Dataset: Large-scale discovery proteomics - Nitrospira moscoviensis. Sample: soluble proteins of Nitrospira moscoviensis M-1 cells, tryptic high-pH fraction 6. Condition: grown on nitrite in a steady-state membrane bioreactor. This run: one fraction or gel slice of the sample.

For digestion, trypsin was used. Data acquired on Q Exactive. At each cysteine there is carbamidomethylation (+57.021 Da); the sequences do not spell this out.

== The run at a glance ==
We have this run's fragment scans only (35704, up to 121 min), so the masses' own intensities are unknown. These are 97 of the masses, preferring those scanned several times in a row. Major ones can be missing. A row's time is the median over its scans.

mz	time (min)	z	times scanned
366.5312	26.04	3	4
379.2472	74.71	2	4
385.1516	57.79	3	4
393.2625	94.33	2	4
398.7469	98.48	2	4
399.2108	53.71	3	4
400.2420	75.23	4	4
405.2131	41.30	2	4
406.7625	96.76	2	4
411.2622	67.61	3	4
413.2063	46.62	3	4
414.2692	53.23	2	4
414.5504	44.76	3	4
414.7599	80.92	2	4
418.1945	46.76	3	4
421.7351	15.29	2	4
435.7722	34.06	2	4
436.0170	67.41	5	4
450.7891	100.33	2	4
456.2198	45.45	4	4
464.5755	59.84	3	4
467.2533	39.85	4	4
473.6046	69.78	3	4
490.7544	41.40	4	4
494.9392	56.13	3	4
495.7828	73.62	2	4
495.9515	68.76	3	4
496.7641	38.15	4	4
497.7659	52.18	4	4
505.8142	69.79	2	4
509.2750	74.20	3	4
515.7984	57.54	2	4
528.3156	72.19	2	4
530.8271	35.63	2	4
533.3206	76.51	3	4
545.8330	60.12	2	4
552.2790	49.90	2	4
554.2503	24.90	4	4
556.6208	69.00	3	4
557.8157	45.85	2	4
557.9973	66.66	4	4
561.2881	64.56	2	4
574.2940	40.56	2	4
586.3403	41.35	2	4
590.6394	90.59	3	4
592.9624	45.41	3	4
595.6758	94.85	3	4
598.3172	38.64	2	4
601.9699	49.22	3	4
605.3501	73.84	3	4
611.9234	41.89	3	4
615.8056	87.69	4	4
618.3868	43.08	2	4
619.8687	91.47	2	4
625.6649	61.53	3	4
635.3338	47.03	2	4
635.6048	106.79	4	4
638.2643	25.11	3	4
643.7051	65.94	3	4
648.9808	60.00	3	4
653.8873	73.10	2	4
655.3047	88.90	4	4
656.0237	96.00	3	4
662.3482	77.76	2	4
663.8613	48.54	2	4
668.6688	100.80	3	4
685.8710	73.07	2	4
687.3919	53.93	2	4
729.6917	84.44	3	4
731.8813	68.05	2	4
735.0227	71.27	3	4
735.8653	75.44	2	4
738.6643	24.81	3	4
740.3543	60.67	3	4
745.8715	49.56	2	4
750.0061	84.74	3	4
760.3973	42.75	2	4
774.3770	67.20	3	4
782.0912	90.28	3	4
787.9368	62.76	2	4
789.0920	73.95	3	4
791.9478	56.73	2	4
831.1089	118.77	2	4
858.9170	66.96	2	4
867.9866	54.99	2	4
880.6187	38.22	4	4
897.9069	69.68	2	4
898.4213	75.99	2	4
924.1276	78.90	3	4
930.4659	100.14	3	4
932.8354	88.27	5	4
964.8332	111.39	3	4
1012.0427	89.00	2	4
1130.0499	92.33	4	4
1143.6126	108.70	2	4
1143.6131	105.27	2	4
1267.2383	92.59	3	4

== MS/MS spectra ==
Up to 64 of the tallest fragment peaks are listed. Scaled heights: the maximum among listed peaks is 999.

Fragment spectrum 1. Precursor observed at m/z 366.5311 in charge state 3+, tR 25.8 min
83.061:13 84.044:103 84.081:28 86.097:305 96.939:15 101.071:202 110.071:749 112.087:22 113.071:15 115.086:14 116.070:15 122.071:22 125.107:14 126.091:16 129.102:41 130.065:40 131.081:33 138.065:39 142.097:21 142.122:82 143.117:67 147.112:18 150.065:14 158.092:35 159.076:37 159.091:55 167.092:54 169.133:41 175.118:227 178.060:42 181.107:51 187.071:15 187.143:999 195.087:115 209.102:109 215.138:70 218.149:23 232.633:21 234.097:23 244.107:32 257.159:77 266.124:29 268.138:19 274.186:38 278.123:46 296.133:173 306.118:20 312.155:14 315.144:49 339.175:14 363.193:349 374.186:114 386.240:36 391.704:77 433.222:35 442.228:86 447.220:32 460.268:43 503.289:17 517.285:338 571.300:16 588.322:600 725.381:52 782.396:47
Interpretation: TLTGHAGWVR 0.99
Protein: Uncharacterized protein (NITMOv2_3628, A0A0K2GGD6)
Marked peaks:
* 86.097 = immonium L/I
* 110.071 = immonium H
* 112.087 = immonium R-NH3
* 131.081 = internal-TG-CO
* 158.092 = y1-NH3
* 159.076 = internal-TG
* 159.091 = immonium W
* 167.092 = internal-GH-CO
* 175.118 = y1
* 181.107 = internal-HA-CO
* 187.143 = a2
* 195.087 = internal-GH
* 209.102 = internal-HA
* 215.138 = b2
* 244.107 = internal-GW
* 257.159 = y2-NH3
* 266.124 = internal-GHA
* 274.186 = y2
* 278.123 = internal-TGH-H2O
* 296.133 = internal-TGH
* 315.144 = internal-AGW
* 363.193 = y6(2+)
* 391.704 = y7(2+)
* 433.222 = y8-H2O(2+)
* 442.228 = y8(2+)
* 460.268 = y3
* 517.285 = y4
* 571.300 = y5-NH3
* 588.322 = y5
* 725.381 = y6
* 782.396 = y7

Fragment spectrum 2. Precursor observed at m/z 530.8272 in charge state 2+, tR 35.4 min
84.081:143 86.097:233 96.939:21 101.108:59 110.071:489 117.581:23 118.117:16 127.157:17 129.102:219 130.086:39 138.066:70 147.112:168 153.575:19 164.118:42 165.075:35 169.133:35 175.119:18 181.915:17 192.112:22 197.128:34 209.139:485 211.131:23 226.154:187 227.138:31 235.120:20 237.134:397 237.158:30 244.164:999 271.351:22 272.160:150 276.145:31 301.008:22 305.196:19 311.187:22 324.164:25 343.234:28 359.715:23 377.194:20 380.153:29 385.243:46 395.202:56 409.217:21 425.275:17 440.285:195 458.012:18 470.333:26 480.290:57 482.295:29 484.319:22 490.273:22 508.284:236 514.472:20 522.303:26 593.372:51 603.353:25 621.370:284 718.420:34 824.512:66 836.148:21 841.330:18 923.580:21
Interpretation: HVSALIPVPK 0.99
Protein: Putative Histidine kinase family (NITMOv2_2701, A0A0K2GER9)
Marked peaks:
* 84.081 = immonium K-NH3
* 86.097 = immonium L/I
* 101.108 = immonium K
* 110.071 = immonium H
* 129.102 = y1-H2O
* 130.086 = y1-NH3
* 147.112 = y1
* 169.133 = internal-PV-CO
* 197.128 = internal-PV
* 209.139 = a2
* 226.154 = y2-H2O
* 227.138 = y2-NH3
* 237.134 = b2
* 244.164 = y2
* 272.160 = internal-SAL
* 311.187 = b6(2+)
* 324.164 = b3
* 343.234 = y3
* 359.715 = b7(2+)
* 377.194 = b4-H2O
* 385.243 = internal-SALI
* 395.202 = b4
* 440.285 = y4
* 480.290 = a5
* 490.273 = b5-H2O
* 508.284 = b5
* 593.372 = a6
* 603.353 = b6-H2O
* 621.370 = b6
* 718.420 = b7
* 824.512 = y8
* 923.580 = y9

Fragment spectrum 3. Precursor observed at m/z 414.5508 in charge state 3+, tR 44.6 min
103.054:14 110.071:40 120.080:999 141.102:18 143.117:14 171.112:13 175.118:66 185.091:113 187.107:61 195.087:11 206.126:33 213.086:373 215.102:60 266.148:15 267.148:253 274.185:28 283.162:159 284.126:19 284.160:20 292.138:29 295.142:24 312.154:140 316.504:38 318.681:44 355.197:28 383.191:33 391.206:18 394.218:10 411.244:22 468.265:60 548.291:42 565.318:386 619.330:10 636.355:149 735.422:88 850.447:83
Interpretation: FFPDVAPGHVR 0.99
Protein: Peptidyl-prolyl cis-trans isomerase (ppiB, A0A0K2GAE0)
Marked peaks:
* 110.071 = immonium H
* 120.080 = immonium F
* 143.117 = internal-VA-CO
* 171.112 = internal-VA
* 175.118 = y1
* 185.091 = internal-PD-CO
* 187.107 = internal-DV-CO
* 195.087 = internal-GH
* 206.126 = y3(2+)
* 213.086 = internal-PD
* 215.102 = internal-DV
* 267.148 = a2
* 274.185 = y2
* 283.162 = y5(2+)
* 292.138 = internal-PGH
* 295.142 = b2
* 312.154 = internal-PDV
* 316.504 = y9(3+)
* 318.681 = y6(2+)
* 383.191 = internal-PDVA
* 391.206 = internal-PGHV
* 394.218 = y3-NH3
* 411.244 = y3
* 468.265 = y4
* 548.291 = y5-NH3
* 565.318 = y5
* 619.330 = y6-NH3
* 636.355 = y6
* 735.422 = y7
* 850.447 = y8

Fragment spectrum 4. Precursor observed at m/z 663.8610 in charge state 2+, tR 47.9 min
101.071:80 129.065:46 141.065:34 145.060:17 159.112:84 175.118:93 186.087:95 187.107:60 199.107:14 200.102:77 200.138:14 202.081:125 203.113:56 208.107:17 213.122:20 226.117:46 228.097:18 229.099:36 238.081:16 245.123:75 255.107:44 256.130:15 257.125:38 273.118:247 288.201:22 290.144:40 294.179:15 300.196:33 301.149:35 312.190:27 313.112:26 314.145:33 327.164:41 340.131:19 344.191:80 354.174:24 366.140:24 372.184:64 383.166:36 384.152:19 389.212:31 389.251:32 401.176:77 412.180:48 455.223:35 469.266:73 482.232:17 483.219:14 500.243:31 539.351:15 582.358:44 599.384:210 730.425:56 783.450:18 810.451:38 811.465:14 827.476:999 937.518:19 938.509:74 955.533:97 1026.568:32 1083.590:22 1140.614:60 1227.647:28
Interpretation: VSGGAQPMPLTLR 0.99
Protein: Plastocyanin-like domain-containing protein (NITMOv2_3660, A0A0K2GHG0)
Marked peaks:
* 101.071 = immonium Q
* 129.065 = internal-GA
* 145.060 = internal-SG
* 159.112 = a2
* 175.118 = y1
* 186.087 = internal-GGA
* 187.107 = b2
* 200.102 = internal-AQ
* 202.081 = internal-SGG
* 226.117 = b3-H2O
* 229.099 = internal-PM
* 257.125 = internal-GAQ
* 273.118 = internal-SGGA
* 288.201 = y2
* 294.179 = internal-PLT-H2O
* 301.149 = b4
* 312.190 = internal-PLT
* 314.145 = internal-GGAQ
* 344.191 = a5
* 354.174 = b5-H2O
* 372.184 = b5
* 389.251 = y3
* 469.266 = y8-H2O(2+)
* 482.232 = b6-H2O
* 483.219 = b6-NH3
* 500.243 = b6
* 582.358 = y5-NH3
* 599.384 = y5
* 730.425 = y6
* 810.451 = y7-NH3
* 827.476 = y7
* 937.518 = y8-H2O
* 938.509 = y8-NH3
* 955.533 = y8
* 1026.568 = y9
* 1083.590 = y10
* 1140.614 = y11
* 1227.647 = y12

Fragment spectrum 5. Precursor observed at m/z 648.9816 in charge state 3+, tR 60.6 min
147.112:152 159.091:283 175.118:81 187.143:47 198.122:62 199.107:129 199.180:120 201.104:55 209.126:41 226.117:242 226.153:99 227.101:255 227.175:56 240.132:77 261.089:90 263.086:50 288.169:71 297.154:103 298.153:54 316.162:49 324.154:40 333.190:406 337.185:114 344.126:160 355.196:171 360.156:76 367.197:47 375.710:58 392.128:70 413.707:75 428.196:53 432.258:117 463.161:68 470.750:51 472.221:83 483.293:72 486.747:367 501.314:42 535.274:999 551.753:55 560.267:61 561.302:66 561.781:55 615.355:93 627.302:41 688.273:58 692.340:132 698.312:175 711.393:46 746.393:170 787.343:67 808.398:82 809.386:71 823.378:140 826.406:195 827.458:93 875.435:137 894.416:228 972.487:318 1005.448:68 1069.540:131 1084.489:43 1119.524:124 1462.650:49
Interpretation: KPEKPMDPQAMMEVWK 0.99
Protein: DUF1579 domain-containing protein (NITMOv2_0449, A0A0K2G7H0)
Marked peaks:
* 147.112 = y1
* 159.091 = immonium W
* 209.126 = b2-NH3
* 226.153 = b2
* 297.154 = internal-PQA
* 316.162 = y2-NH3
* 333.190 = y2
* 337.185 = b3-H2O
* 344.126 = internal-PMD
* 355.196 = b3
* 360.156 = internal-MEV
* 392.128 = internal-MME
* 413.707 = b7(2+)
* 428.196 = internal-PQAM
* 432.258 = y3
* 472.221 = internal-KPMD
* 483.293 = b4
* 551.753 = y9-NH3(2+)
* 560.267 = y9(2+)
* 561.302 = y4
* 561.781 = b10(2+)
* 627.302 = b11(2+)
* 688.273 = internal-PQAMME
* 692.340 = y5
* 698.312 = internal-PEKPMD
* 808.398 = b7-H2O
* 809.386 = b7-NH3
* 823.378 = y6
* 826.406 = b7
* 894.416 = y7
* 1005.448 = y8-NH3
* 1119.524 = y9
* 1462.650 = y12

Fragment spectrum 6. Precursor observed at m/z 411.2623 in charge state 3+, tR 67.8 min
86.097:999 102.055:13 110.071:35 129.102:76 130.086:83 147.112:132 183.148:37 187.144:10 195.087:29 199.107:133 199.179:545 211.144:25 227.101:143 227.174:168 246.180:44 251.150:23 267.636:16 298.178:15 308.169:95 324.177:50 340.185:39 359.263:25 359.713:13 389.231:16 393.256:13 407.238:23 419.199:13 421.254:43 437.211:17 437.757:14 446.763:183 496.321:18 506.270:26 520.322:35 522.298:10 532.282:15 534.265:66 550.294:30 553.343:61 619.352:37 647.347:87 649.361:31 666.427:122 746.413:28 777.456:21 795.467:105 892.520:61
Interpretation: LILPELGHLVK 0.99
Protein: Molybdenum cofactor biosynthesis protein B (moaB, A0A0K2GB33)
Marked peaks:
* 86.097 = immonium L/I
* 102.055 = immonium E
* 110.071 = immonium H
* 129.102 = y1-H2O
* 130.086 = y1-NH3
* 147.112 = y1
* 183.148 = internal-LP-CO
* 195.087 = internal-GH
* 199.107 = internal-PE-CO
* 199.179 = a2
* 211.144 = internal-LP
* 227.101 = internal-PE
* 227.174 = b2
* 246.180 = y2
* 251.150 = internal-HL
* 298.178 = y8(3+)
* 308.169 = internal-LGH
* 340.185 = internal-LPE
* 359.263 = y3
* 389.231 = y7-H2O(2+)
* 407.238 = internal-GHLV
* 421.254 = internal-LGHL
* 437.211 = internal-ELGH
* 437.757 = y8-H2O(2+)
* 446.763 = y8(2+)
* 496.321 = y4
* 534.265 = internal-PELGH
* 553.343 = y5
* 647.347 = internal-PELGHL
* 666.427 = y6
* 777.456 = y7-H2O
* 795.467 = y7
* 892.520 = y8

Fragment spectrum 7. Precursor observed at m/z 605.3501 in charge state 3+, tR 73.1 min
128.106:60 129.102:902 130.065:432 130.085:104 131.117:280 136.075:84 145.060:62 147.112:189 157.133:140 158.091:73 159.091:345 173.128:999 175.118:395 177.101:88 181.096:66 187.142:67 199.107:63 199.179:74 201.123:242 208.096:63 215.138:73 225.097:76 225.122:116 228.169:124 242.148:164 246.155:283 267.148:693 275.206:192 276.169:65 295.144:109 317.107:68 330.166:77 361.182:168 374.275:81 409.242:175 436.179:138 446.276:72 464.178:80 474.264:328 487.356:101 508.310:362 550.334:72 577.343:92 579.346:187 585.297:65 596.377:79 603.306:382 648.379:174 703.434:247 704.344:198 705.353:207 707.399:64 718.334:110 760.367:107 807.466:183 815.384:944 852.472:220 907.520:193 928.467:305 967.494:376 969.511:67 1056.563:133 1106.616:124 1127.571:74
Interpretation: TVPPTLVAQGFSEIVKK 0.99
Protein: Putative periplasmic serine endoprotease DegP-like (htrA, A0A0K2GGK4)
Marked peaks:
* 129.102 = y1-H2O
* 130.085 = y1-NH3
* 147.112 = y1
* 173.128 = a2
* 201.123 = b2
* 275.206 = y2
* 330.166 = internal-SEI
* 374.275 = y3
* 409.242 = internal-PPTL
* 487.356 = y4
* 508.310 = internal-PPTLV
* 579.346 = internal-PPTLVA
* 703.434 = y6
* 807.466 = y15(2+)
* 907.520 = b9
* 1106.616 = y10

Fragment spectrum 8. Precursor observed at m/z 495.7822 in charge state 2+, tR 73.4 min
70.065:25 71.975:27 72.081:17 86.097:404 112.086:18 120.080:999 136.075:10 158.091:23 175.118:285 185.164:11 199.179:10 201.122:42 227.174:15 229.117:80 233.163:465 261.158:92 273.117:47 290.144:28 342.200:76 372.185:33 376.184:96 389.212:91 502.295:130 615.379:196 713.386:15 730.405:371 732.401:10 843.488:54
Interpretation: FLDLLVDR 0.99
Protein: Uncharacterized protein (NITMOv2_4858, A0A0K2GJV9)
Marked peaks:
* 72.081 = immonium V
* 86.097 = immonium L/I
* 112.086 = immonium R-NH3
* 120.080 = immonium F
* 158.091 = y1-NH3
* 175.118 = y1
* 199.179 = internal-LL-CO
* 201.122 = internal-LD-CO
* 227.174 = internal-LL
* 229.117 = internal-LD
* 233.163 = a2
* 261.158 = b2
* 273.117 = y2-NH3
* 290.144 = y2
* 342.200 = internal-LDL
* 372.185 = y3-NH3
* 376.184 = b3
* 389.212 = y3
* 502.295 = y4
* 615.379 = y5
* 730.405 = y6
* 843.488 = y7

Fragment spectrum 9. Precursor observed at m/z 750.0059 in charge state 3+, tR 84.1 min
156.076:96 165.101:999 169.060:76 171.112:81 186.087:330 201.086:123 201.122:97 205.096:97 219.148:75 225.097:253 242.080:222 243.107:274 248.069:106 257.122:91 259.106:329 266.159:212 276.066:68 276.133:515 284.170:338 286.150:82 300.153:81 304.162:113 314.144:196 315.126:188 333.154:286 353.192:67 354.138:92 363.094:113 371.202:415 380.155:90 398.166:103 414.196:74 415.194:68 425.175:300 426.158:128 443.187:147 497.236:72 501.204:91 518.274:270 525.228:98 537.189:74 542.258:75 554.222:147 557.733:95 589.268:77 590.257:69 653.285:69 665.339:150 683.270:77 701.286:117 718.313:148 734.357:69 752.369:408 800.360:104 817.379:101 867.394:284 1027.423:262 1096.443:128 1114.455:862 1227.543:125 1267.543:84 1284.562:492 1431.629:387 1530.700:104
Interpretation: FQGANAEVFGISCDSFFSHK 0.99
Protein: Peroxiredoxin (bcp2, A0A0K2GIB3)
Marked peaks:
* 171.112 = internal-GI
* 186.087 = internal-QG
* 201.086 = internal-AE
* 201.122 = internal-IS
* 205.096 = internal-FG
* 225.097 = internal-SH
* 243.107 = internal-GAN
* 248.069 = internal-SC
* 257.122 = internal-QGA
* 259.106 = b2-NH3
* 266.159 = y2-H2O
* 276.133 = b2
* 284.170 = y2
* 300.153 = internal-AEV
* 304.162 = internal-VFG
* 314.144 = internal-GANA
* 315.126 = internal-NAE
* 333.154 = b3
* 353.192 = y3-H2O
* 363.094 = internal-SCD
* 371.202 = y3
* 414.196 = internal-NAEV
* 501.204 = b5-NH3
* 518.274 = y4
* 557.733 = y9(2+)
* 589.268 = b6
* 665.339 = y5
* 701.286 = b7-NH3
* 718.313 = b7
* 734.357 = y6-H2O
* 752.369 = y6
* 800.360 = b8-NH3
* 817.379 = b8
* 867.394 = y7
* 1027.423 = y8
* 1096.443 = y9-H2O
* 1114.455 = y9
* 1227.543 = y10
* 1267.543 = y11-NH3
* 1284.562 = y11
* 1431.629 = y12
* 1530.700 = y13

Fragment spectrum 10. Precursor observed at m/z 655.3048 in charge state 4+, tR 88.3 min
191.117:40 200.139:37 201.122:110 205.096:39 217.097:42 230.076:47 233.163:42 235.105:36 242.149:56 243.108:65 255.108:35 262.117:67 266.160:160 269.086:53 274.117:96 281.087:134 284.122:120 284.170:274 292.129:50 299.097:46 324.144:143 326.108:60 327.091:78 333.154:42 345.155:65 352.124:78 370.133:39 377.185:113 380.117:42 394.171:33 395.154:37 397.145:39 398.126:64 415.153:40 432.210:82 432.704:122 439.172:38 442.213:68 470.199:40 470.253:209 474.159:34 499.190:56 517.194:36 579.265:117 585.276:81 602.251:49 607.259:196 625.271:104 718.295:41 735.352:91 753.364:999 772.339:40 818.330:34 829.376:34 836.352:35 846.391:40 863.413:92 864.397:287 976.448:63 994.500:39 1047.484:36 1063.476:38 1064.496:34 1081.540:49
Interpretation: GDGNAFNLKDDWGFSIQPADWHK 0.90
Protein: Putative Nitrite oxidoreductase, cytochrome c containing membrane subunit (NITMOv2_3640, A0A0K2GHE3)
Marked peaks:
* 201.122 = internal-SI
* 205.096 = internal-GF
* 217.097 = internal-FS-H2O
* 230.076 = b3
* 235.105 = internal-FS
* 242.149 = internal-IQ
* 243.108 = internal-GNA
* 262.117 = internal-FN
* 266.160 = y2-H2O
* 274.117 = internal-GFS-H2O
* 284.122 = internal-PAD
* 284.170 = y2
* 292.129 = internal-GFS
* 324.144 = internal-WH
* 326.108 = b4-H2O
* 327.091 = b4-NH3
* 333.154 = internal-NAF
* 377.185 = y6(2+)
* 397.145 = b5-H2O
* 398.126 = b5-NH3
* 415.153 = b5
* 432.210 = y7-H2O(2+)
* 432.704 = y7-NH3(2+)
* 439.172 = internal-DWH
* 470.199 = internal-PADW
* 470.253 = y3
* 474.159 = internal-DDWG
* 585.276 = y4
* 607.259 = internal-PADWH
* 735.352 = y18(3+)
* 753.364 = y6
* 863.413 = y7-H2O
* 864.397 = y7-NH3
* 994.500 = y8
* 1064.496 = y9-NH3
* 1081.540 = y9

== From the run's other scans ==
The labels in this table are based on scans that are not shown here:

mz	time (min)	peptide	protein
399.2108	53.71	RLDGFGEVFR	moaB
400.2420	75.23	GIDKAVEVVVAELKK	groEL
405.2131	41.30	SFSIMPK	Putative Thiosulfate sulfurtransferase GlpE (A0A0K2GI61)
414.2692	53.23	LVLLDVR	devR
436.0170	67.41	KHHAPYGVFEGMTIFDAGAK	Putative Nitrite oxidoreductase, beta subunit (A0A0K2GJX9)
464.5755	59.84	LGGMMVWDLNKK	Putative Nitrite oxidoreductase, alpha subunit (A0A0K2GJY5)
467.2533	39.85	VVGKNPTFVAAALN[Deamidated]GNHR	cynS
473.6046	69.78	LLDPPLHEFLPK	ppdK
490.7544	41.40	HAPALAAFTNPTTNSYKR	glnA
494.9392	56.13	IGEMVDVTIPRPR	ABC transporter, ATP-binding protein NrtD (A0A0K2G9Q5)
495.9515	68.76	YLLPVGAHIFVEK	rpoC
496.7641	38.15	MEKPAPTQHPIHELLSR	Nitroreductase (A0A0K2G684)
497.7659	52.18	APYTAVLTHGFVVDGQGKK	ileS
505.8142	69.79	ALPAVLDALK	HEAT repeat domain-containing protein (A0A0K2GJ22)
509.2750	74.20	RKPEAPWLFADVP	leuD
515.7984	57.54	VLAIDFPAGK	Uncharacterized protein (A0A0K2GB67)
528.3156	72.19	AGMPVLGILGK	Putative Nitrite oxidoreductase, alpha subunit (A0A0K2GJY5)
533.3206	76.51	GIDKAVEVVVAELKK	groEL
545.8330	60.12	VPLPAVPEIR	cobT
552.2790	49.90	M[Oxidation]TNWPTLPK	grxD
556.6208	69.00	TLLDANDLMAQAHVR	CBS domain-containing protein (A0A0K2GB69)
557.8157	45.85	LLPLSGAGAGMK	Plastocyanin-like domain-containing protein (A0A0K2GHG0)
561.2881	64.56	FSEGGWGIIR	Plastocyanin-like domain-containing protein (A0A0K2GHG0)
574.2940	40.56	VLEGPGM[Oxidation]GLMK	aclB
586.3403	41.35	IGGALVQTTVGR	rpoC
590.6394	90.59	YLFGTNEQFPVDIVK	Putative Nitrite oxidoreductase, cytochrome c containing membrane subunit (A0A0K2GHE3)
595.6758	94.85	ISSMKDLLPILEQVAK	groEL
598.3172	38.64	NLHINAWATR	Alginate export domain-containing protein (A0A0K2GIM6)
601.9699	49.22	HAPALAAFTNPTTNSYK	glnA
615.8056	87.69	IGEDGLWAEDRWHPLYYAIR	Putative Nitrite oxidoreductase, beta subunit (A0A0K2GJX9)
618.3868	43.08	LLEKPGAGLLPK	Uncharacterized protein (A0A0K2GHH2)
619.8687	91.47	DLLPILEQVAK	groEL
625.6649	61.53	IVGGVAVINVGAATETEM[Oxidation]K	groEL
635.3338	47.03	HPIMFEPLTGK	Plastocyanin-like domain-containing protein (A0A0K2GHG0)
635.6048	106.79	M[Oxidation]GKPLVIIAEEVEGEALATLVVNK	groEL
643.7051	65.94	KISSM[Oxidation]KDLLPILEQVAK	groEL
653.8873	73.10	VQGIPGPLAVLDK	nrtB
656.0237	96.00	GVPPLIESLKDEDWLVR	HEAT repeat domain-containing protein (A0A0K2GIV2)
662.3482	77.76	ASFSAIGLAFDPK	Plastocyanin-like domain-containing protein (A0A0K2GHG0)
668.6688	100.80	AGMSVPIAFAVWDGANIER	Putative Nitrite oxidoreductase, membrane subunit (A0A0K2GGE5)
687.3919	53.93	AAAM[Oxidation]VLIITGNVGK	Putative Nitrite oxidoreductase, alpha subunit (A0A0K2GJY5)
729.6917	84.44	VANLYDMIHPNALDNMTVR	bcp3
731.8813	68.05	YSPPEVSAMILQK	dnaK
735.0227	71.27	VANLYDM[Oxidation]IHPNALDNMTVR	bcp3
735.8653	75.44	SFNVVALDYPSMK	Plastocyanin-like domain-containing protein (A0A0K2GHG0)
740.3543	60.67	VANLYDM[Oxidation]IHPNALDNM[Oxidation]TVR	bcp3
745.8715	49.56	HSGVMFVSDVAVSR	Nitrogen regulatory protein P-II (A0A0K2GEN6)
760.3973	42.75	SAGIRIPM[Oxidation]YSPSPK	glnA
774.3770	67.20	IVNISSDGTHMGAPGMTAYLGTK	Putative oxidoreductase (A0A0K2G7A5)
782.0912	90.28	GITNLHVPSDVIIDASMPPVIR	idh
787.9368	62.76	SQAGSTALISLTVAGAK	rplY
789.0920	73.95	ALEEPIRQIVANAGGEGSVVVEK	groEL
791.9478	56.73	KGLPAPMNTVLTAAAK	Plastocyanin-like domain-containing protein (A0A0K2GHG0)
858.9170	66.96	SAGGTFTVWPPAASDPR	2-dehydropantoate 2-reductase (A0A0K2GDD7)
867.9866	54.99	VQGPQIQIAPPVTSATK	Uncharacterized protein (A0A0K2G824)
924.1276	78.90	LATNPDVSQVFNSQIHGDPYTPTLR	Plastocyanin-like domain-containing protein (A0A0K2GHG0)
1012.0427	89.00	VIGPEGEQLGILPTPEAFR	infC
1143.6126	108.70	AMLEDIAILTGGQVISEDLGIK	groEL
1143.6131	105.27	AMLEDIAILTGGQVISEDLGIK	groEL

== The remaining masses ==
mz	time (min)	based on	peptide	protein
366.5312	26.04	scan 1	TLTGHAGWVR	Uncharacterized protein (A0A0K2GGD6)
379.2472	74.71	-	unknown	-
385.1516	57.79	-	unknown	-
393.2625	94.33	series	likely a PEG-type polymer or detergent, one of a series 44.026 Da apart in neutral mass	-
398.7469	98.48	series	likely a PEG-type polymer or detergent, one of a series 44.026 Da apart in neutral mass	-
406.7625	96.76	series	likely a PEG-type polymer or detergent, one of a series 44.026 Da apart in neutral mass	-
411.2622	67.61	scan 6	LILPELGHLVK	moaB
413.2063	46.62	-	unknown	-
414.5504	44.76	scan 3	FFPDVAPGHVR	ppiB
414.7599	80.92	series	likely a PEG-type polymer or detergent, one of a series 44.026 Da apart in neutral mass	-
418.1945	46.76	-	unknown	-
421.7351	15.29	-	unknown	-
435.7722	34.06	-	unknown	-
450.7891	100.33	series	likely a PEG-type polymer or detergent, one of a series 44.026 Da apart in neutral mass	-
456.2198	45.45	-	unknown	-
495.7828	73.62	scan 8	FLDLLVDR	Uncharacterized protein (A0A0K2GJV9)
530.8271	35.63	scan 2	HVSALIPVPK	Putative Histidine kinase family (A0A0K2GER9)
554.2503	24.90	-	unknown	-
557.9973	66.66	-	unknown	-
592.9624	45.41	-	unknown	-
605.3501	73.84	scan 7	TVPPTLVAQGFSEIVKK	htrA
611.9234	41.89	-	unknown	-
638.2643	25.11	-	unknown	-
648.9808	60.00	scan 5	KPEKPMDPQAMMEVWK	DUF1579 domain-containing protein (A0A0K2G7H0)
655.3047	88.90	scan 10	GDGNAFNLKDDWGFSIQPADWHK	Putative Nitrite oxidoreductase, cytochrome c containing membrane subunit (A0A0K2GHE3)
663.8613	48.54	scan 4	VSGGAQPMPLTLR	Plastocyanin-like domain-containing protein (A0A0K2GHG0)
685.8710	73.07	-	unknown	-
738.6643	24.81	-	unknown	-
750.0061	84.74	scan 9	FQGANAEVFGISCDSFFSHK	bcp2
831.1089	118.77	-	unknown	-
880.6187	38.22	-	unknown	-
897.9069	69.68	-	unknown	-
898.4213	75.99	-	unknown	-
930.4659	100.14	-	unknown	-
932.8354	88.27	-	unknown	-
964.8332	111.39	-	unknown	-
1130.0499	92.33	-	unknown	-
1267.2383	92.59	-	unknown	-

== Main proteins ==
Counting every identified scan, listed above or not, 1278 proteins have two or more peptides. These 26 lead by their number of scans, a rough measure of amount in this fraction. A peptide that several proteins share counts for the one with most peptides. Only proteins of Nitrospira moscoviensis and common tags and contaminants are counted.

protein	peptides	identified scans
Chaperonin GroEL (groEL, A0A0K2G9S5)	69	718
Putative Nitrite oxidoreductase, alpha subunit (NITMOv2_4538, A0A0K2GJY5)	99	440
Plastocyanin-like domain-containing protein (NITMOv2_3660, A0A0K2GHG0)	65	398
Putative Nitrite oxidoreductase, beta subunit (NITMOv2_4533, A0A0K2GJX9)	43	314
Glutamine synthetase (glnA, A0A0K2G9R8)	31	162
Putative Nitrite oxidoreductase, cytochrome c containing membrane subunit (NITMOv2_3640, A0A0K2GHE3)	32	138
Elongation factor Tu (tufB, A0A0K2G9S8)	21	128
Uncharacterized protein (NITMOv2_4475, A0A0K2GIZ3)	14	123
Alginate export domain-containing protein (NITMOv2_4425, A0A0K2GIM6)	23	119
DNA-directed RNA polymerase subunit beta' (rpoC, A0A0K2G9J9)	39	110
Uncharacterized protein (NITMOv2_1768, A0A0K2GB67)	16	105
Cyanate hydratase (cynS, A0A0K2GAS4)	20	104
Isocitrate dehydrogenase [NADP] (idh, A0A0K2G8E9)	31	97
Aconitate hydratase A (acnA, A0A0K2G845)	31	89
Chaperone protein DnaK (dnaK, A0A0K2GDF1)	27	87
Uncharacterized protein (NITMOv2_4476, A0A0K2GIT2)	10	82
Putative RNA-binding protein RbpA (rbpA, A0A0K2GGK5)	7	73
Peroxiredoxin (bcp3, A0A0K2GCR5)	16	72
Pyruvate, phosphate dikinase (ppdK, A0A0K2GF53)	25	66
DNA-directed RNA polymerase subunit beta (rpoB, A0A0K2GAJ6)	28	65
ATP synthase subunit beta (atpD, A0A0K2G7Z8)	24	64
Putative Nitrite oxidoreductase, membrane subunit (NITMOv2_3624, A0A0K2GGE5)	14	59
Pyruvate:ferredoxin oxidoreductase alpha subunit (porA, A0A0K2G8Q9)	11	54
Putative NHL repeat protein (NITMOv2_1342, A0A0K2G9Z7)	21	49
Small ribosomal subunit protein bS1 (rpsA, A0A0K2G782)	13	49
ATP-citrate lyase, beta subunit (aclB, A0A0K2G827)	15	44

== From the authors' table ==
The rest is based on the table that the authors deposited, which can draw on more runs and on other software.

Title: Soluble proteome of Nitrospira moscoviensis grown on nitrite in a bioreactor [1-248 of 2480]

Nitrospira moscoviensis is a nitrite-oxidizing bacterium that gains energy by oxidizing nitrite to nitrate with the enzyme nitrite oxidoreductase and fixes CO2 through the reductive tricarboxylic acid cycle. Cells were grown under nitrite limitation in a continuously fed membrane bioreactor. Proteins were extracted from the biomass with detergent-containing buffer, digested with trypsin, and the peptides were separated into fractions at high pH before shotgun analysis.

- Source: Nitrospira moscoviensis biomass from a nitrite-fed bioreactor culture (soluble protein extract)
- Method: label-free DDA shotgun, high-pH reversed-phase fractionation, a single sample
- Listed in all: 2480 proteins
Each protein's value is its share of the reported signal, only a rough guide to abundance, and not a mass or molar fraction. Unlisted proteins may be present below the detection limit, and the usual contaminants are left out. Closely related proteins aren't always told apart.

1. groEL 60 kDa chaperonin [A0A0K2G9S5]; 10%
2. NITMOv2_3660 Plastocyanin-like domain-containing protein [A0A0K2GHG0]; 3.1%
3. NITMOv2_4475 Uncharacterized protein [A0A0K2GIZ3]; 2.9%
4. NITMOv2_1768 Uncharacterized protein [A0A0K2GB67]; 2.8%
5. NITMOv2_3624 Putative Nitrite oxidoreductase membrane subunit [A0A0K2GGE5]; 2.7%
6. groS 10 kDa chaperonin [A0A0K2GAU8]; 2.7%
7. glnA Glutamine synthetase [A0A0K2G9R8]; 2.5%
8. NITMOv2_4425 Alginate export domain-containing protein [A0A0K2GIM6]; 2.3%
9. NITMOv2_4538 Putative Nitrite oxidoreductase alpha subunit [A0A0K2GJY5]; 2.1%
10. cynS Cyanate hydratase [A0A0K2GAS4]; 2.1%
11. bcp3 Peroxiredoxin [A0A0K2GCR5]; 1.6%
12. NITMOv2_4476 Uncharacterized protein [A0A0K2GIT2]; 1.6%
13. NITMOv2_3640 Putative Nitrite oxidoreductase cytochrome c containing membrane subunit [A0A0K2GHE3]; 1.6%
14. tufB Elongation factor Tu [A0A0K2G9S8]; 1.4%
15. bcp2 Peroxiredoxin [A0A0K2GIB3]; 1.4%
16. hupB DNA-binding protein HU-beta [A0A0K2GIF8]; 1.1%
17. idh Isocitrate dehydrogenase (NADP(+)) [A0A0K2G8E9]; 1%
18. dnaK Chaperone protein DnaK [A0A0K2GDF1]; 0.9%
19. rpoC DNA-directed RNA polymerase subunit beta' [A0A0K2G9J9]; 0.75%
20. NITMOv2_3642 Putative dihem cytochrome c [A0A0K2GGR8]; 0.74%
21. rbpA Putative RNA-binding protein RbpA [A0A0K2GGK5]; 0.7%
22. NITMOv2_3655 Rhamnogalacturonan lyase domain-containing protein [A0A0K2GHF5]; 0.65%
23. rplJL Multifunctional fusion protein [A0A0K2G9H7]; 0.64%
24. rpoB DNA-directed RNA polymerase subunit beta [A0A0K2GAJ6]; 0.58%
25. atpD ATP synthase subunit beta [A0A0K2G7Z8]; 0.53%
26. acnA Aconitate hydratase [A0A0K2G845]; 0.46%
27. NITMOv2_0568 Uncharacterized protein [A0A0K2G824]; 0.46%
28. bfrB Bacterioferritin [A0A0K2G8K8]; 0.46%
29. NITMOv2_1591 DUF3209 domain-containing protein [A0A0K2GAP3]; 0.45%
30. NITMOv2_3641 Putative monohem cytochrome c [A0A0K2GGE8]; 0.45%
31. NITMOv2_3643 Cytochrome ubiquinol oxidase subunit I [A0A0K2GGF2]; 0.39%
32. glnB Nitrogen regulatory protein PII [A0A0K2G9Q0]; 0.38%
33. NITMOv2_1266 Uncharacterized protein [A0A0K2G9Z6]; 0.38%
34. NITMOv2_1775 CBS domain-containing protein [A0A0K2GB69]; 0.38%
35. atpA ATP synthase subunit alpha [A0A0K2G725]; 0.37%
36. aclA ATP citrate lyase alpha subunit [A0A0K2G940]; 0.34%
37. ppdK Pyruvate phosphate dikinase [A0A0K2GF53]; 0.34%
38. rpsA 30S ribosomal protein S1 [A0A0K2G782]; 0.3%
39. rpoA DNA-directed RNA polymerase subunit alpha [A0A0K2G9L2]; 0.29%
40. NITMOv2_4557 Orotate phosphoribosyltransferase (Modular protein) [A0A0K2GJ23]; 0.29%
41. NITMOv2_1342 Putative NHL repeat protein [A0A0K2G9Z7]; 0.28%
42. NITMOv2_4574 Uncharacterized protein [A0A0K2GK18]; 0.27%
43. forA Pyruvate:ferredoxin oxidoreductase alpha subunit [A0A0K2G835]; 0.27%
44. NITMOv2_3786 Putative dCTP deaminase [A0A0K2GHR9]; 0.26%
45. NITMOv2_0954 Uncharacterized protein [A0A0K2G8V4]; 0.26%
46. cspE DNA-binding transcriptional repressor [A0A0K2GBE9]; 0.26%
47. NITMOv2_0024 RND efflux system membrane fusion protein [A0A0K2G6A9]; 0.25%
48. NITMOv2_1273 ABC transporter ATP-binding protein NrtD [A0A0K2G9Q5]; 0.25%
49. fusA Elongation factor G [A0A0K2G9I2]; 0.23%
50. NITMOv2_4164 Putative Thiosulfate sulfurtransferase GlpE [A0A0K2GI61]; 0.23%
51. NITMOv2_2087 Putative Ferredoxin-NADP(+) reductase [A0A0K2GCC5]; 0.22%
52. folD Bifunctional protein FolD [A0A0K2G8C4]; 0.21%
53. NITMOv2_2298 LysM domain-containing protein [A0A0K2GCW8]; 0.21%
54. aclB ATP-citrate lyase beta subunit [A0A0K2G827]; 0.21%
55. rbr Rubrerythrin [A0A0K2GF07]; 0.2%
56. pnp Polyribonucleotide nucleotidyltransferase [A0A0K2GJQ2]; 0.2%
57. NITMOv2_4492 EfeO-type cupredoxin-like domain-containing protein [A0A0K2GIV1]; 0.2%
58. iscS Cysteine desulfurase IscS [A0A0K2GIC1]; 0.19%
59. NITMOv2_0731 Putative Cytochrome c [A0A0K2G980]; 0.19%
60. prcB Proteasome subunit beta [A0A0K2GG69]; 0.19%
61. NITMOv2_0741 Putative dihem cytochrome c [A0A0K2G990]; 0.19%
62. porA Pyruvate:ferredoxin oxidoreductase alpha subunit [A0A0K2G8Q9]; 0.19%
63. NITMOv2_3694 Putative Tol-Pal system protein YbgF (Modular protein) [A0A0K2GGL8]; 0.19%
64. forD 2-oxoglutarate:ferredoxin oxidoreductase delta subunit [A0A0K2G932]; 0.18%
65. NITMOv2_0252 Uncharacterized protein [A0A0K2G6U1]; 0.18%
66. NITMOv2_2507 OmpA-like domain-containing protein [A0A0K2GD97]; 0.18%
67. NITMOv2_4591 Uncharacterized protein [A0A0K2GJ39]; 0.18%
68. rho Transcription termination factor Rho [A0A0K2G8R5]; 0.18%
69. NITMOv2_0018 Putative oxidoreductase [A0A0K2G7A5]; 0.17%
70. NITMOv2_1176 Lipoprotein [A0A0K2GAH5]; 0.17%
71. NITMOv2_3628 Uncharacterized protein [A0A0K2GGD6]; 0.17%
72. forC 2-oxoglutarate:ferredoxin oxidoreductase gamma subunit [A0A0K2G856]; 0.17%
73. rpsF 30S ribosomal protein S6 [A0A0K2G8Z5]; 0.17%
74. htrA Putative periplasmic serine endoprotease DegP-like [A0A0K2GGK4]; 0.16%
75. gcvH Glycine cleavage system H protein [A0A0K2GBJ0]; 0.16%
76. NITMOv2_3685 Putative Monoheme cytochrome c [A0A0K2GHH6]; 0.16%
77. NITMOv2_0449 DUF1579 domain-containing protein [A0A0K2G7H0]; 0.16%
78. NITMOv2_1179 HEAT repeat domain-containing protein [A0A0K2G9J4]; 0.15%
79. NITMOv2_0740 Putative nitrite oxidoreductase membrane subunit [A0A0K2G877]; 0.15%
80. NITMOv2_0584 Lipoprotein [A0A0K2G7W4]; 0.15%
81. yfhL Putative ferredoxin-like protein YfhL [A0A0K2GJ12]; 0.15%
82. NITMOv2_4495 HEAT repeat domain-containing protein [A0A0K2GJ17]; 0.15%
83. ccA1 Cytochrome c peroxidase [A0A0K2G8U7]; 0.15%
84. tig Trigger factor [A0A0K2G6S9]; 0.15%
85. sucC Succinate--CoA ligase [A0A0K2G945]; 0.15%
86. fbaB Fructose-bisphosphate aldolase class I [A0A0K2GFX6]; 0.14%
87. forB 2-oxoacid:ferredoxin oxidoreductase beta subunit [A0A0K2G8D4]; 0.14%
88. erpA Iron-sulfur cluster insertion protein ErpA 2 [A0A0K2GHP6]; 0.14%
89. mrp Iron-sulfur cluster carrier protein [A0A0K2GD16]; 0.14%
90. bfrA Bacterioferritin [A0A0K2G9N6]; 0.14%
91. NITMOv2_1765 Probable Fe(2+)-trafficking protein [A0A0K2GB59]; 0.14%
92. sucD Succinate--CoA ligase [A0A0K2G850]; 0.14%
93. Tktl Transketolase [A0A0K2GG43]; 0.13%
94. lpd Dihydrolipoyl dehydrogenase [A0A0K2GBB3]; 0.13%
95. dnaN Beta sliding clamp [A0A0K2G663]; 0.13%
96. clpC Negative regulator of genetic competence ClpC/MecB [A0A0K2GD33]; 0.13%
97. NITMOv2_0201 AsmA domain-containing protein [A0A0K2G6P0]; 0.13%
98. NITMOv2_1283 CBS domain-containing protein [A0A0K2G9R5]; 0.13%
99. NITMOv2_1640 Putative NiFe hydrogenase large subunit [A0A088NAA0]; 0.13%
100. NITMOv2_1830 Putative Vitamin B12 transporter BtuB [A0A0K2GBC1]; 0.13%
101. NITMOv2_0172 Signal transduction response regulator receiver domain [A0A0K2G7M4]; 0.13%
102. forE 2-oxoglutarate:ferredoxin oxidoreductase epsilon subunit [A0A0K2G817]; 0.13%
103. nusA Transcription termination/antitermination protein NusA [A0A0K2GIS2]; 0.13%
104. ilvC Ketol-acid reductoisomerase (NADP(+)) [A0A0K2G8M2]; 0.13%
105. purH Bifunctional purine biosynthesis protein PurH [A0A0K2GBZ2]; 0.13%
106. NITMOv2_3620 Uncharacterized protein [A0A0K2GHC3]; 0.13%
107. rpsB 30S ribosomal protein S2 [A0A0K2GB56]; 0.12%
108. tolB Protein TolB [A0A0K2GGW8]; 0.12%
109. trxA Thioredoxin [A0A0K2GBA9]; 0.12%
110. NITMOv2_0447 Exo-alpha-sialidase [A0A0K2G7E8]; 0.12%
111. NITMOv2_2239 Putative Regulator protein AsnC family [A0A0K2GCH1]; 0.12%
112. porB Pyruvate:ferredoxin oxidoreductase beta subunit [A0A0K2G8G1]; 0.12%
113. clpB Chaperone protein ClpB [A0A0K2GCG7]; 0.12%
114. NMRAL NmrA-like family domain-containing protein 1 [A0A0K2GHQ7]; 0.12%
115. NITMOv2_4428 Uncharacterized protein [A0A0K2GIL4]; 0.12%
116. porC Pyruvate:ferredoxin oxidoreductase gamma subunit [A0A0K2G9G6]; 0.12%
117. metK S-adenosylmethionine synthase [A0A0K2G880]; 0.12%
118. NITMOv2_3178 Lipoprotein [A0A0K2GG27]; 0.12%
119. nusG Transcription termination/antitermination protein NusG [A0A0K2G9J3]; 0.12%
120. recA Protein RecA [A0A0K2GE94]; 0.12%
121. frr Ribosome-recycling factor [A0A0K2GB51]; 0.12%
122. NITMOv2_3819 Putative Universal stress protein UspA [A0A0K2GH77]; 0.11%
123. rbpF Putative RNA-binding protein RbpF [A0A0K2GHG7]; 0.11%
124. NITMOv2_3003 Nitrogen regulatory protein P-II [A0A0K2GEN6]; 0.11%
125. cbiA Cobyrinate a c-diamide synthase [A0A0K2GBA6]; 0.11%
126. NITMOv2_1899 Lipoprotein [A0A0K2GBS1]; 0.11%
127. atpF ATP synthase subunit b [A0A0K2GI75]; 0.11%
128. czcA Cation efflux system protein CzcA [A0A0K2GDU9]; 0.11%
129. NITMOv2_4500 HEAT repeat domain-containing protein [A0A0K2GJ22]; 0.11%
130. infB Translation initiation factor IF-2 [A0A0K2GJQ7]; 0.11%
131. NITMOv2_0739 Putative Cytochrome c [A0A0K2G8B3]; 0.11%
132. apgM Putative 2 3-bisphosphoglycerate-independent phosphoglycerate mutase [A0A0K2GIS0]; 0.11%
133. prcA Proteasome subunit alpha [A0A0K2GH61]; 0.11%
134. serA D-3-phosphoglycerate dehydrogenase [A0A0K2GHQ9]; 0.11%
135. NITMOv2_0734 Putative Quinol-cytochrome c reductase FeS subunit modulated with PRC-barrel (Modular protein) [A0A0K2G8A8]; 0.11%
136. accC Acetyl-CoA carboxylase biotin carboxylase subunit [A0A0K2GCB2]; 0.1%
137. NITMOv2_3738 DUF1015 domain-containing protein [A0A0K2GH05]; 0.1%
138. cld2 Chlorite dismutase [A0A0K2GDB5]; 0.1%
139. NITMOv2_0118 Putative Tn7-like transposition protein C [A0A0K2G6J0]; 0.1%
140. NITMOv2_0928 YokE-like PH domain-containing protein [A0A0K2G9U2]; 0.1%
141. NITMOv2_0033 Appr-1-p processing enzyme family protein [A0A0K2G7B8]; 0.1%
142. eno Enolase [A0A0K2GFS9]; 0.1%
143. sgaA Serine-glyoxylate transaminase [A0A0K2GGS4]; 0.1%
144. NITMOv2_0163 Putative NADH-quinone oxidoreductase subunit G [A0A0K2G6N0]; 0.1%
145. gyrB DNA gyrase subunit B [A0A0K2G792]; 0.099%
146. iscU Iron-sulfur cluster assembly scaffold protein IscU [A0A0K2GID4]; 0.099%
147. rplD 50S ribosomal protein L4 [A0A0K2G9L7]; 0.098%
148. NITMOv2_1735 CBS domain-containing protein [A0A0K2GB32]; 0.098%
149. cobT Nicotinate-nucleotide--dimethylbenzimidazole phosphoribosyltransferase [A0A0K2GBR3]; 0.098%
150. NITMOv2_4012 Lipoprotein [A0A0K2GHH9]; 0.097%
151. dksA DnaK suppressor protein (Modular protein) [A0A0K2G9N8]; 0.097%
152. NITMOv2_0519 Uncharacterized protein [A0A0K2G7Q4]; 0.097%
153. tyrS Tyrosine--tRNA ligase [A0A0K2GCB0]; 0.096%
154. bcp Peroxiredoxin [A0A0K2GAH9]; 0.094%
155. ilvI Acetolactate synthase [A0A0K2G8J7]; 0.094%
156. lon Lon protease [A0A0K2GGH6]; 0.093%
157. NITMOv2_1414 Dienelactone hydrolase-like enzyme [A0A0K2GA41]; 0.093%
158. NITMOv2_2235 Uncharacterized protein [A0A0K2GCG4]; 0.092%
159. NITMOv2_3763 Periplasmic heavy metal sensor [A0A0K2GH25]; 0.09%
160. NITMOv2_0027 Nitroreductase [A0A0K2G684]; 0.09%
161. rpsS 30S ribosomal protein S19 [A0A0K2G9L0]; 0.09%
162. NITMOv2_0733 Putative Monoheme cytochrome c [A0A0K2G8I5]; 0.09%
163. NITMOv2_0375 Protein QmcA [A0A0K2G754]; 0.089%
164. gyrA DNA gyrase subunit A [A0A0K2G694]; 0.089%
165. NITMOv2_0340 Light-independent protochlorophyllide reductase subunit B-like C-terminal domain-containing protein [A0A0K2G743]; 0.088%
166. NITMOv2_0279 DUF4398 domain-containing protein [A0A0K2G6Y9]; 0.088%
167. adk Adenylate kinase [A0A0K2G9N7]; 0.088%
168. purE N5-carboxyaminoimidazole ribonucleotide mutase [A0A0K2GI72]; 0.088%
169. tldD Putative peptidase [A0A0K2GAC9]; 0.087%
170. NITMOv2_0173 Histidine kinase [A0A0K2G6N9]; 0.087%
171. NITMOv2_0848 Uncharacterized protein [A0A0K2G8J3]; 0.087%
172. NITMOv2_4038 Response regulator LuxR family [A0A0K2GIJ7]; 0.086%
173. rng Ribonuclease G [A0A0K2G8M1]; 0.086%
174. NITMOv2_2388 DUF3386 family protein [A0A0K2GCX5]; 0.085%
175. rpsD 30S ribosomal protein S4 [A0A0K2G9P3]; 0.085%
176. devR Transcriptional regulatory protein DevR (DosR) [A0A0K2G7Q0]; 0.085%
177. NITMOv2_2615 Putative Heavy metal efflux system membrane fusion protein [A0A0K2GDK0]; 0.084%
178. rplY 50S ribosomal protein L25 [A0A0K2G7Z5]; 0.084%
179. clpP ATP-dependent Clp protease proteolytic subunit [A0A0K2G6Z7]; 0.084%
180. fabI Enoyl-[acyl-carrier-protein] reductase [A0A0K2G6S1]; 0.083%
181. NITMOv2_0348 Probable transcriptional regulatory protein NITMOv2_0348 [A0A0K2G732]; 0.083%
182. NITMOv2_0025 Multidrug efflux system protein [A0A0K2G6J6]; 0.083%
183. ppiB Peptidyl-prolyl cis-trans isomerase [A0A0K2GAE0]; 0.082%
184. ahcY Adenosylhomocysteinase [A0A0K2G8F8]; 0.082%
185. NITMOv2_1100 Uncharacterized protein [A0A0K2G985]; 0.081%
186. mreB Cell wall structural complex MreBCD actin-like component MreB [A0A0K2G8L5]; 0.081%
187. porE Pyruvate:ferredoxin oxidoreductase epsilon subunit [A0A0K2G8E5]; 0.081%
188. NITMOv2_3693 Putative Tol-Pal system protein YbgF [A0A0K2GGJ8]; 0.081%
189. NITMOv2_1173 Uncharacterized protein [A0A0K2G9R6]; 0.08%
190. NITMOv2_3787 Putative helicase [A0A0K2GGT4]; 0.08%
191. NITMOv2_0430 GYD family protein [A0A0K2G7B1]; 0.079%
192. NITMOv2_1336 Uncharacterized protein [A0A0K2GA63]; 0.078%
193. gapA Glyceraldehyde-3-phosphate dehydrogenase [A0A0K2G8Y1]; 0.078%
194. NITMOv2_0363 Uncharacterized protein [A0A0K2G7F4]; 0.077%
195. ilvD Dihydroxy-acid dehydratase [A0A0K2GGT9]; 0.077%
196. efp Elongation factor P [A0A0K2GC09]; 0.076%
197. secA Protein translocase subunit SecA [A0A0K2G7Q5]; 0.075%
198. hppA K(+)-insensitive pyrophosphate-energized proton pump [A0A0K2GGC2]; 0.075%
199. alaS Alanine--tRNA ligase [A0A0K2GD80]; 0.074%
200. rpoD RNA polymerase sigma factor SigA [A0A0K2G9K6]; 0.074%
201. grxD Glutaredoxin [A0A0K2GHQ0]; 0.074%
202. NITMOv2_3597 Sulfurtransferase [A0A0K2GGM9]; 0.074%
203. NITMOv2_3625 Uncharacterized protein [A0A0K2GHC7]; 0.073%
204. glnD Bifunctional uridylyltransferase/uridylyl-removing enzyme [A0A0K2GAR8]; 0.072%
205. rpsM 30S ribosomal protein S13 [A0A0K2G9N0]; 0.072%
206. aroF Phospho-2-dehydro-3-deoxyheptonate aldolase [A0A0K2G860]; 0.072%
207. NITMOv2_2241 Putative Carboxymethylenebutenolidase [A0A0K2GDG4]; 0.072%
208. NITMOv2_3627 Uncharacterized protein [A0A0K2GGQ6]; 0.072%
209. NITMOv2_3177 Penicillin-binding protein activator LpoB [A0A0K2GF46]; 0.072%
210. NITMOv2_3818 Transcriptional regulator MarR family [A0A0K2GGW6]; 0.071%
211. rplM 50S ribosomal protein L13 [A0A0K2GC42]; 0.071%
212. ntrX Nitrogen assimilation regulatory protein NtrX [A0A0K2G9K9]; 0.071%
213. rpsQ 30S ribosomal protein S17 [A0A0K2G9L5]; 0.071%
214. NITMOv2_0569 histidine kinase [A0A0K2G7U8]; 0.071%
215. cbiC Cobalt-precorrin-8X methylmutase [A0A0K2GAX8]; 0.07%
216. cysK Cysteine synthase A O-acetylserine sulfhydrolase A subunit [A0A0K2GDY0]; 0.07%
217. gltB Glutamate synthase large subunit [A0A0K2GHL8]; 0.07%
218. rpsE 30S ribosomal protein S5 [A0A0K2G9K2]; 0.069%
219. rpsG 30S ribosomal protein S7 [A0A0K2G9L3]; 0.069%
220. NITMOv2_1175 ABC-type transport system ATPase component [A0A0K2G9F7]; 0.069%
221. NITMOv2_3370 UDP-glucose/GDP-mannose dehydrogenase family protein [A0A0K2GGL3]; 0.068%
222. sdhA Succinate dehydrogenase/fumarate reductase flavoprotein subunit [A0A0K2G833]; 0.067%
223. NITMOv2_1739 2Fe-2S Ferredoxin [A0A0K2GBB0]; 0.067%
224. rpoZ DNA-directed RNA polymerase subunit omega [A0A0K2GC18]; 0.067%
225. NITMOv2_1447 Putative Response regulator with HD domain [A0A0K2GAG8]; 0.067%
226. leuB 3-isopropylmalate dehydrogenase [A0A0K2G8M7]; 0.067%
227. glyS Glycine--tRNA ligase beta subunit [A0A0K2GG37]; 0.067%
228. NITMOv2_4302 Putative Deoxyhypusine synthase [A0A0K2GII3]; 0.066%
229. ttgC RND efflux system outer membrane factor lipoprotein [A0A0K2G6B8]; 0.066%
230. NITMOv2_1745 Putative Precorrin-2 dehydrogenase [A0A0K2GB39]; 0.066%
231. valS Valine--tRNA ligase [A0A0K2GDE5]; 0.066%
232. NITMOv2_1281 Putative octaheme cytochrome c [A0A0K2GA08]; 0.066%
233. NITMOv2_0306 Outer membrane protein beta-barrel domain-containing protein [A0A0K2G798]; 0.065%
234. porD Pyruvate:ferredoxin oxidoreductase delta subunit (PorD) [A0A0K2G8I3]; 0.065%
235. NITMOv2_0633 Putative Cell division protein DivIVA [A0A0K2G888]; 0.064%
236. rplS 50S ribosomal protein L19 [A0A0K2GG95]; 0.064%
237. NITMOv2_1319 Metallo-beta-lactamase domain-containing protein [A0A0K2GAX6]; 0.064%
238. tsf Elongation factor Ts [A0A0K2GC36]; 0.064%
239. rplC 50S ribosomal protein L3 [A0A0K2G9U3]; 0.063%
240. NITMOv2_1069 Peptidase M48 domain-containing protein [A0A0K2G986]; 0.063%
241. dapL Aminotransferase [A0A0K2G7A0]; 0.063%
242. osmC Osmotically inducible stress-inducible membrane protein [A0A0K2GCW1]; 0.063%
243. gpmA 2 3-bisphosphoglycerate-dependent phosphoglycerate mutase [A0A0K2G771]; 0.063%
244. NITMOv2_0132 Sulfatase-modifying factor enzyme-like domain-containing protein [A0A0K2G7I8]; 0.062%
245. thrC Threonine synthase [A0A0K2GD70]; 0.062%
246. NITMOv2_3687 Cytoskeleton protein RodZ-like C-terminal domain-containing protein [A0A0K2GGV8]; 0.062%
247. rpsH 30S ribosomal protein S8 [A0A0K2G9M0]; 0.062%
248. leuA 2-isopropylmalate synthase [A0A0K2G8K3]; 0.061%

Apart from the chaperonins GroEL and GroES, the most intense proteins include several nitrite oxidoreductase subunits and associated cytochromes, reflecting nitrite oxidation as the energy source under these growth conditions. Enzymes of the reductive TCA cycle, such as isocitrate dehydrogenase, aconitase, ATP citrate lyase and pyruvate:ferredoxin oxidoreductase, also rank high. Nitrite oxidoreductase is anchored to the membrane, so its presence here shows that this detergent extract is not free of membrane-associated proteins.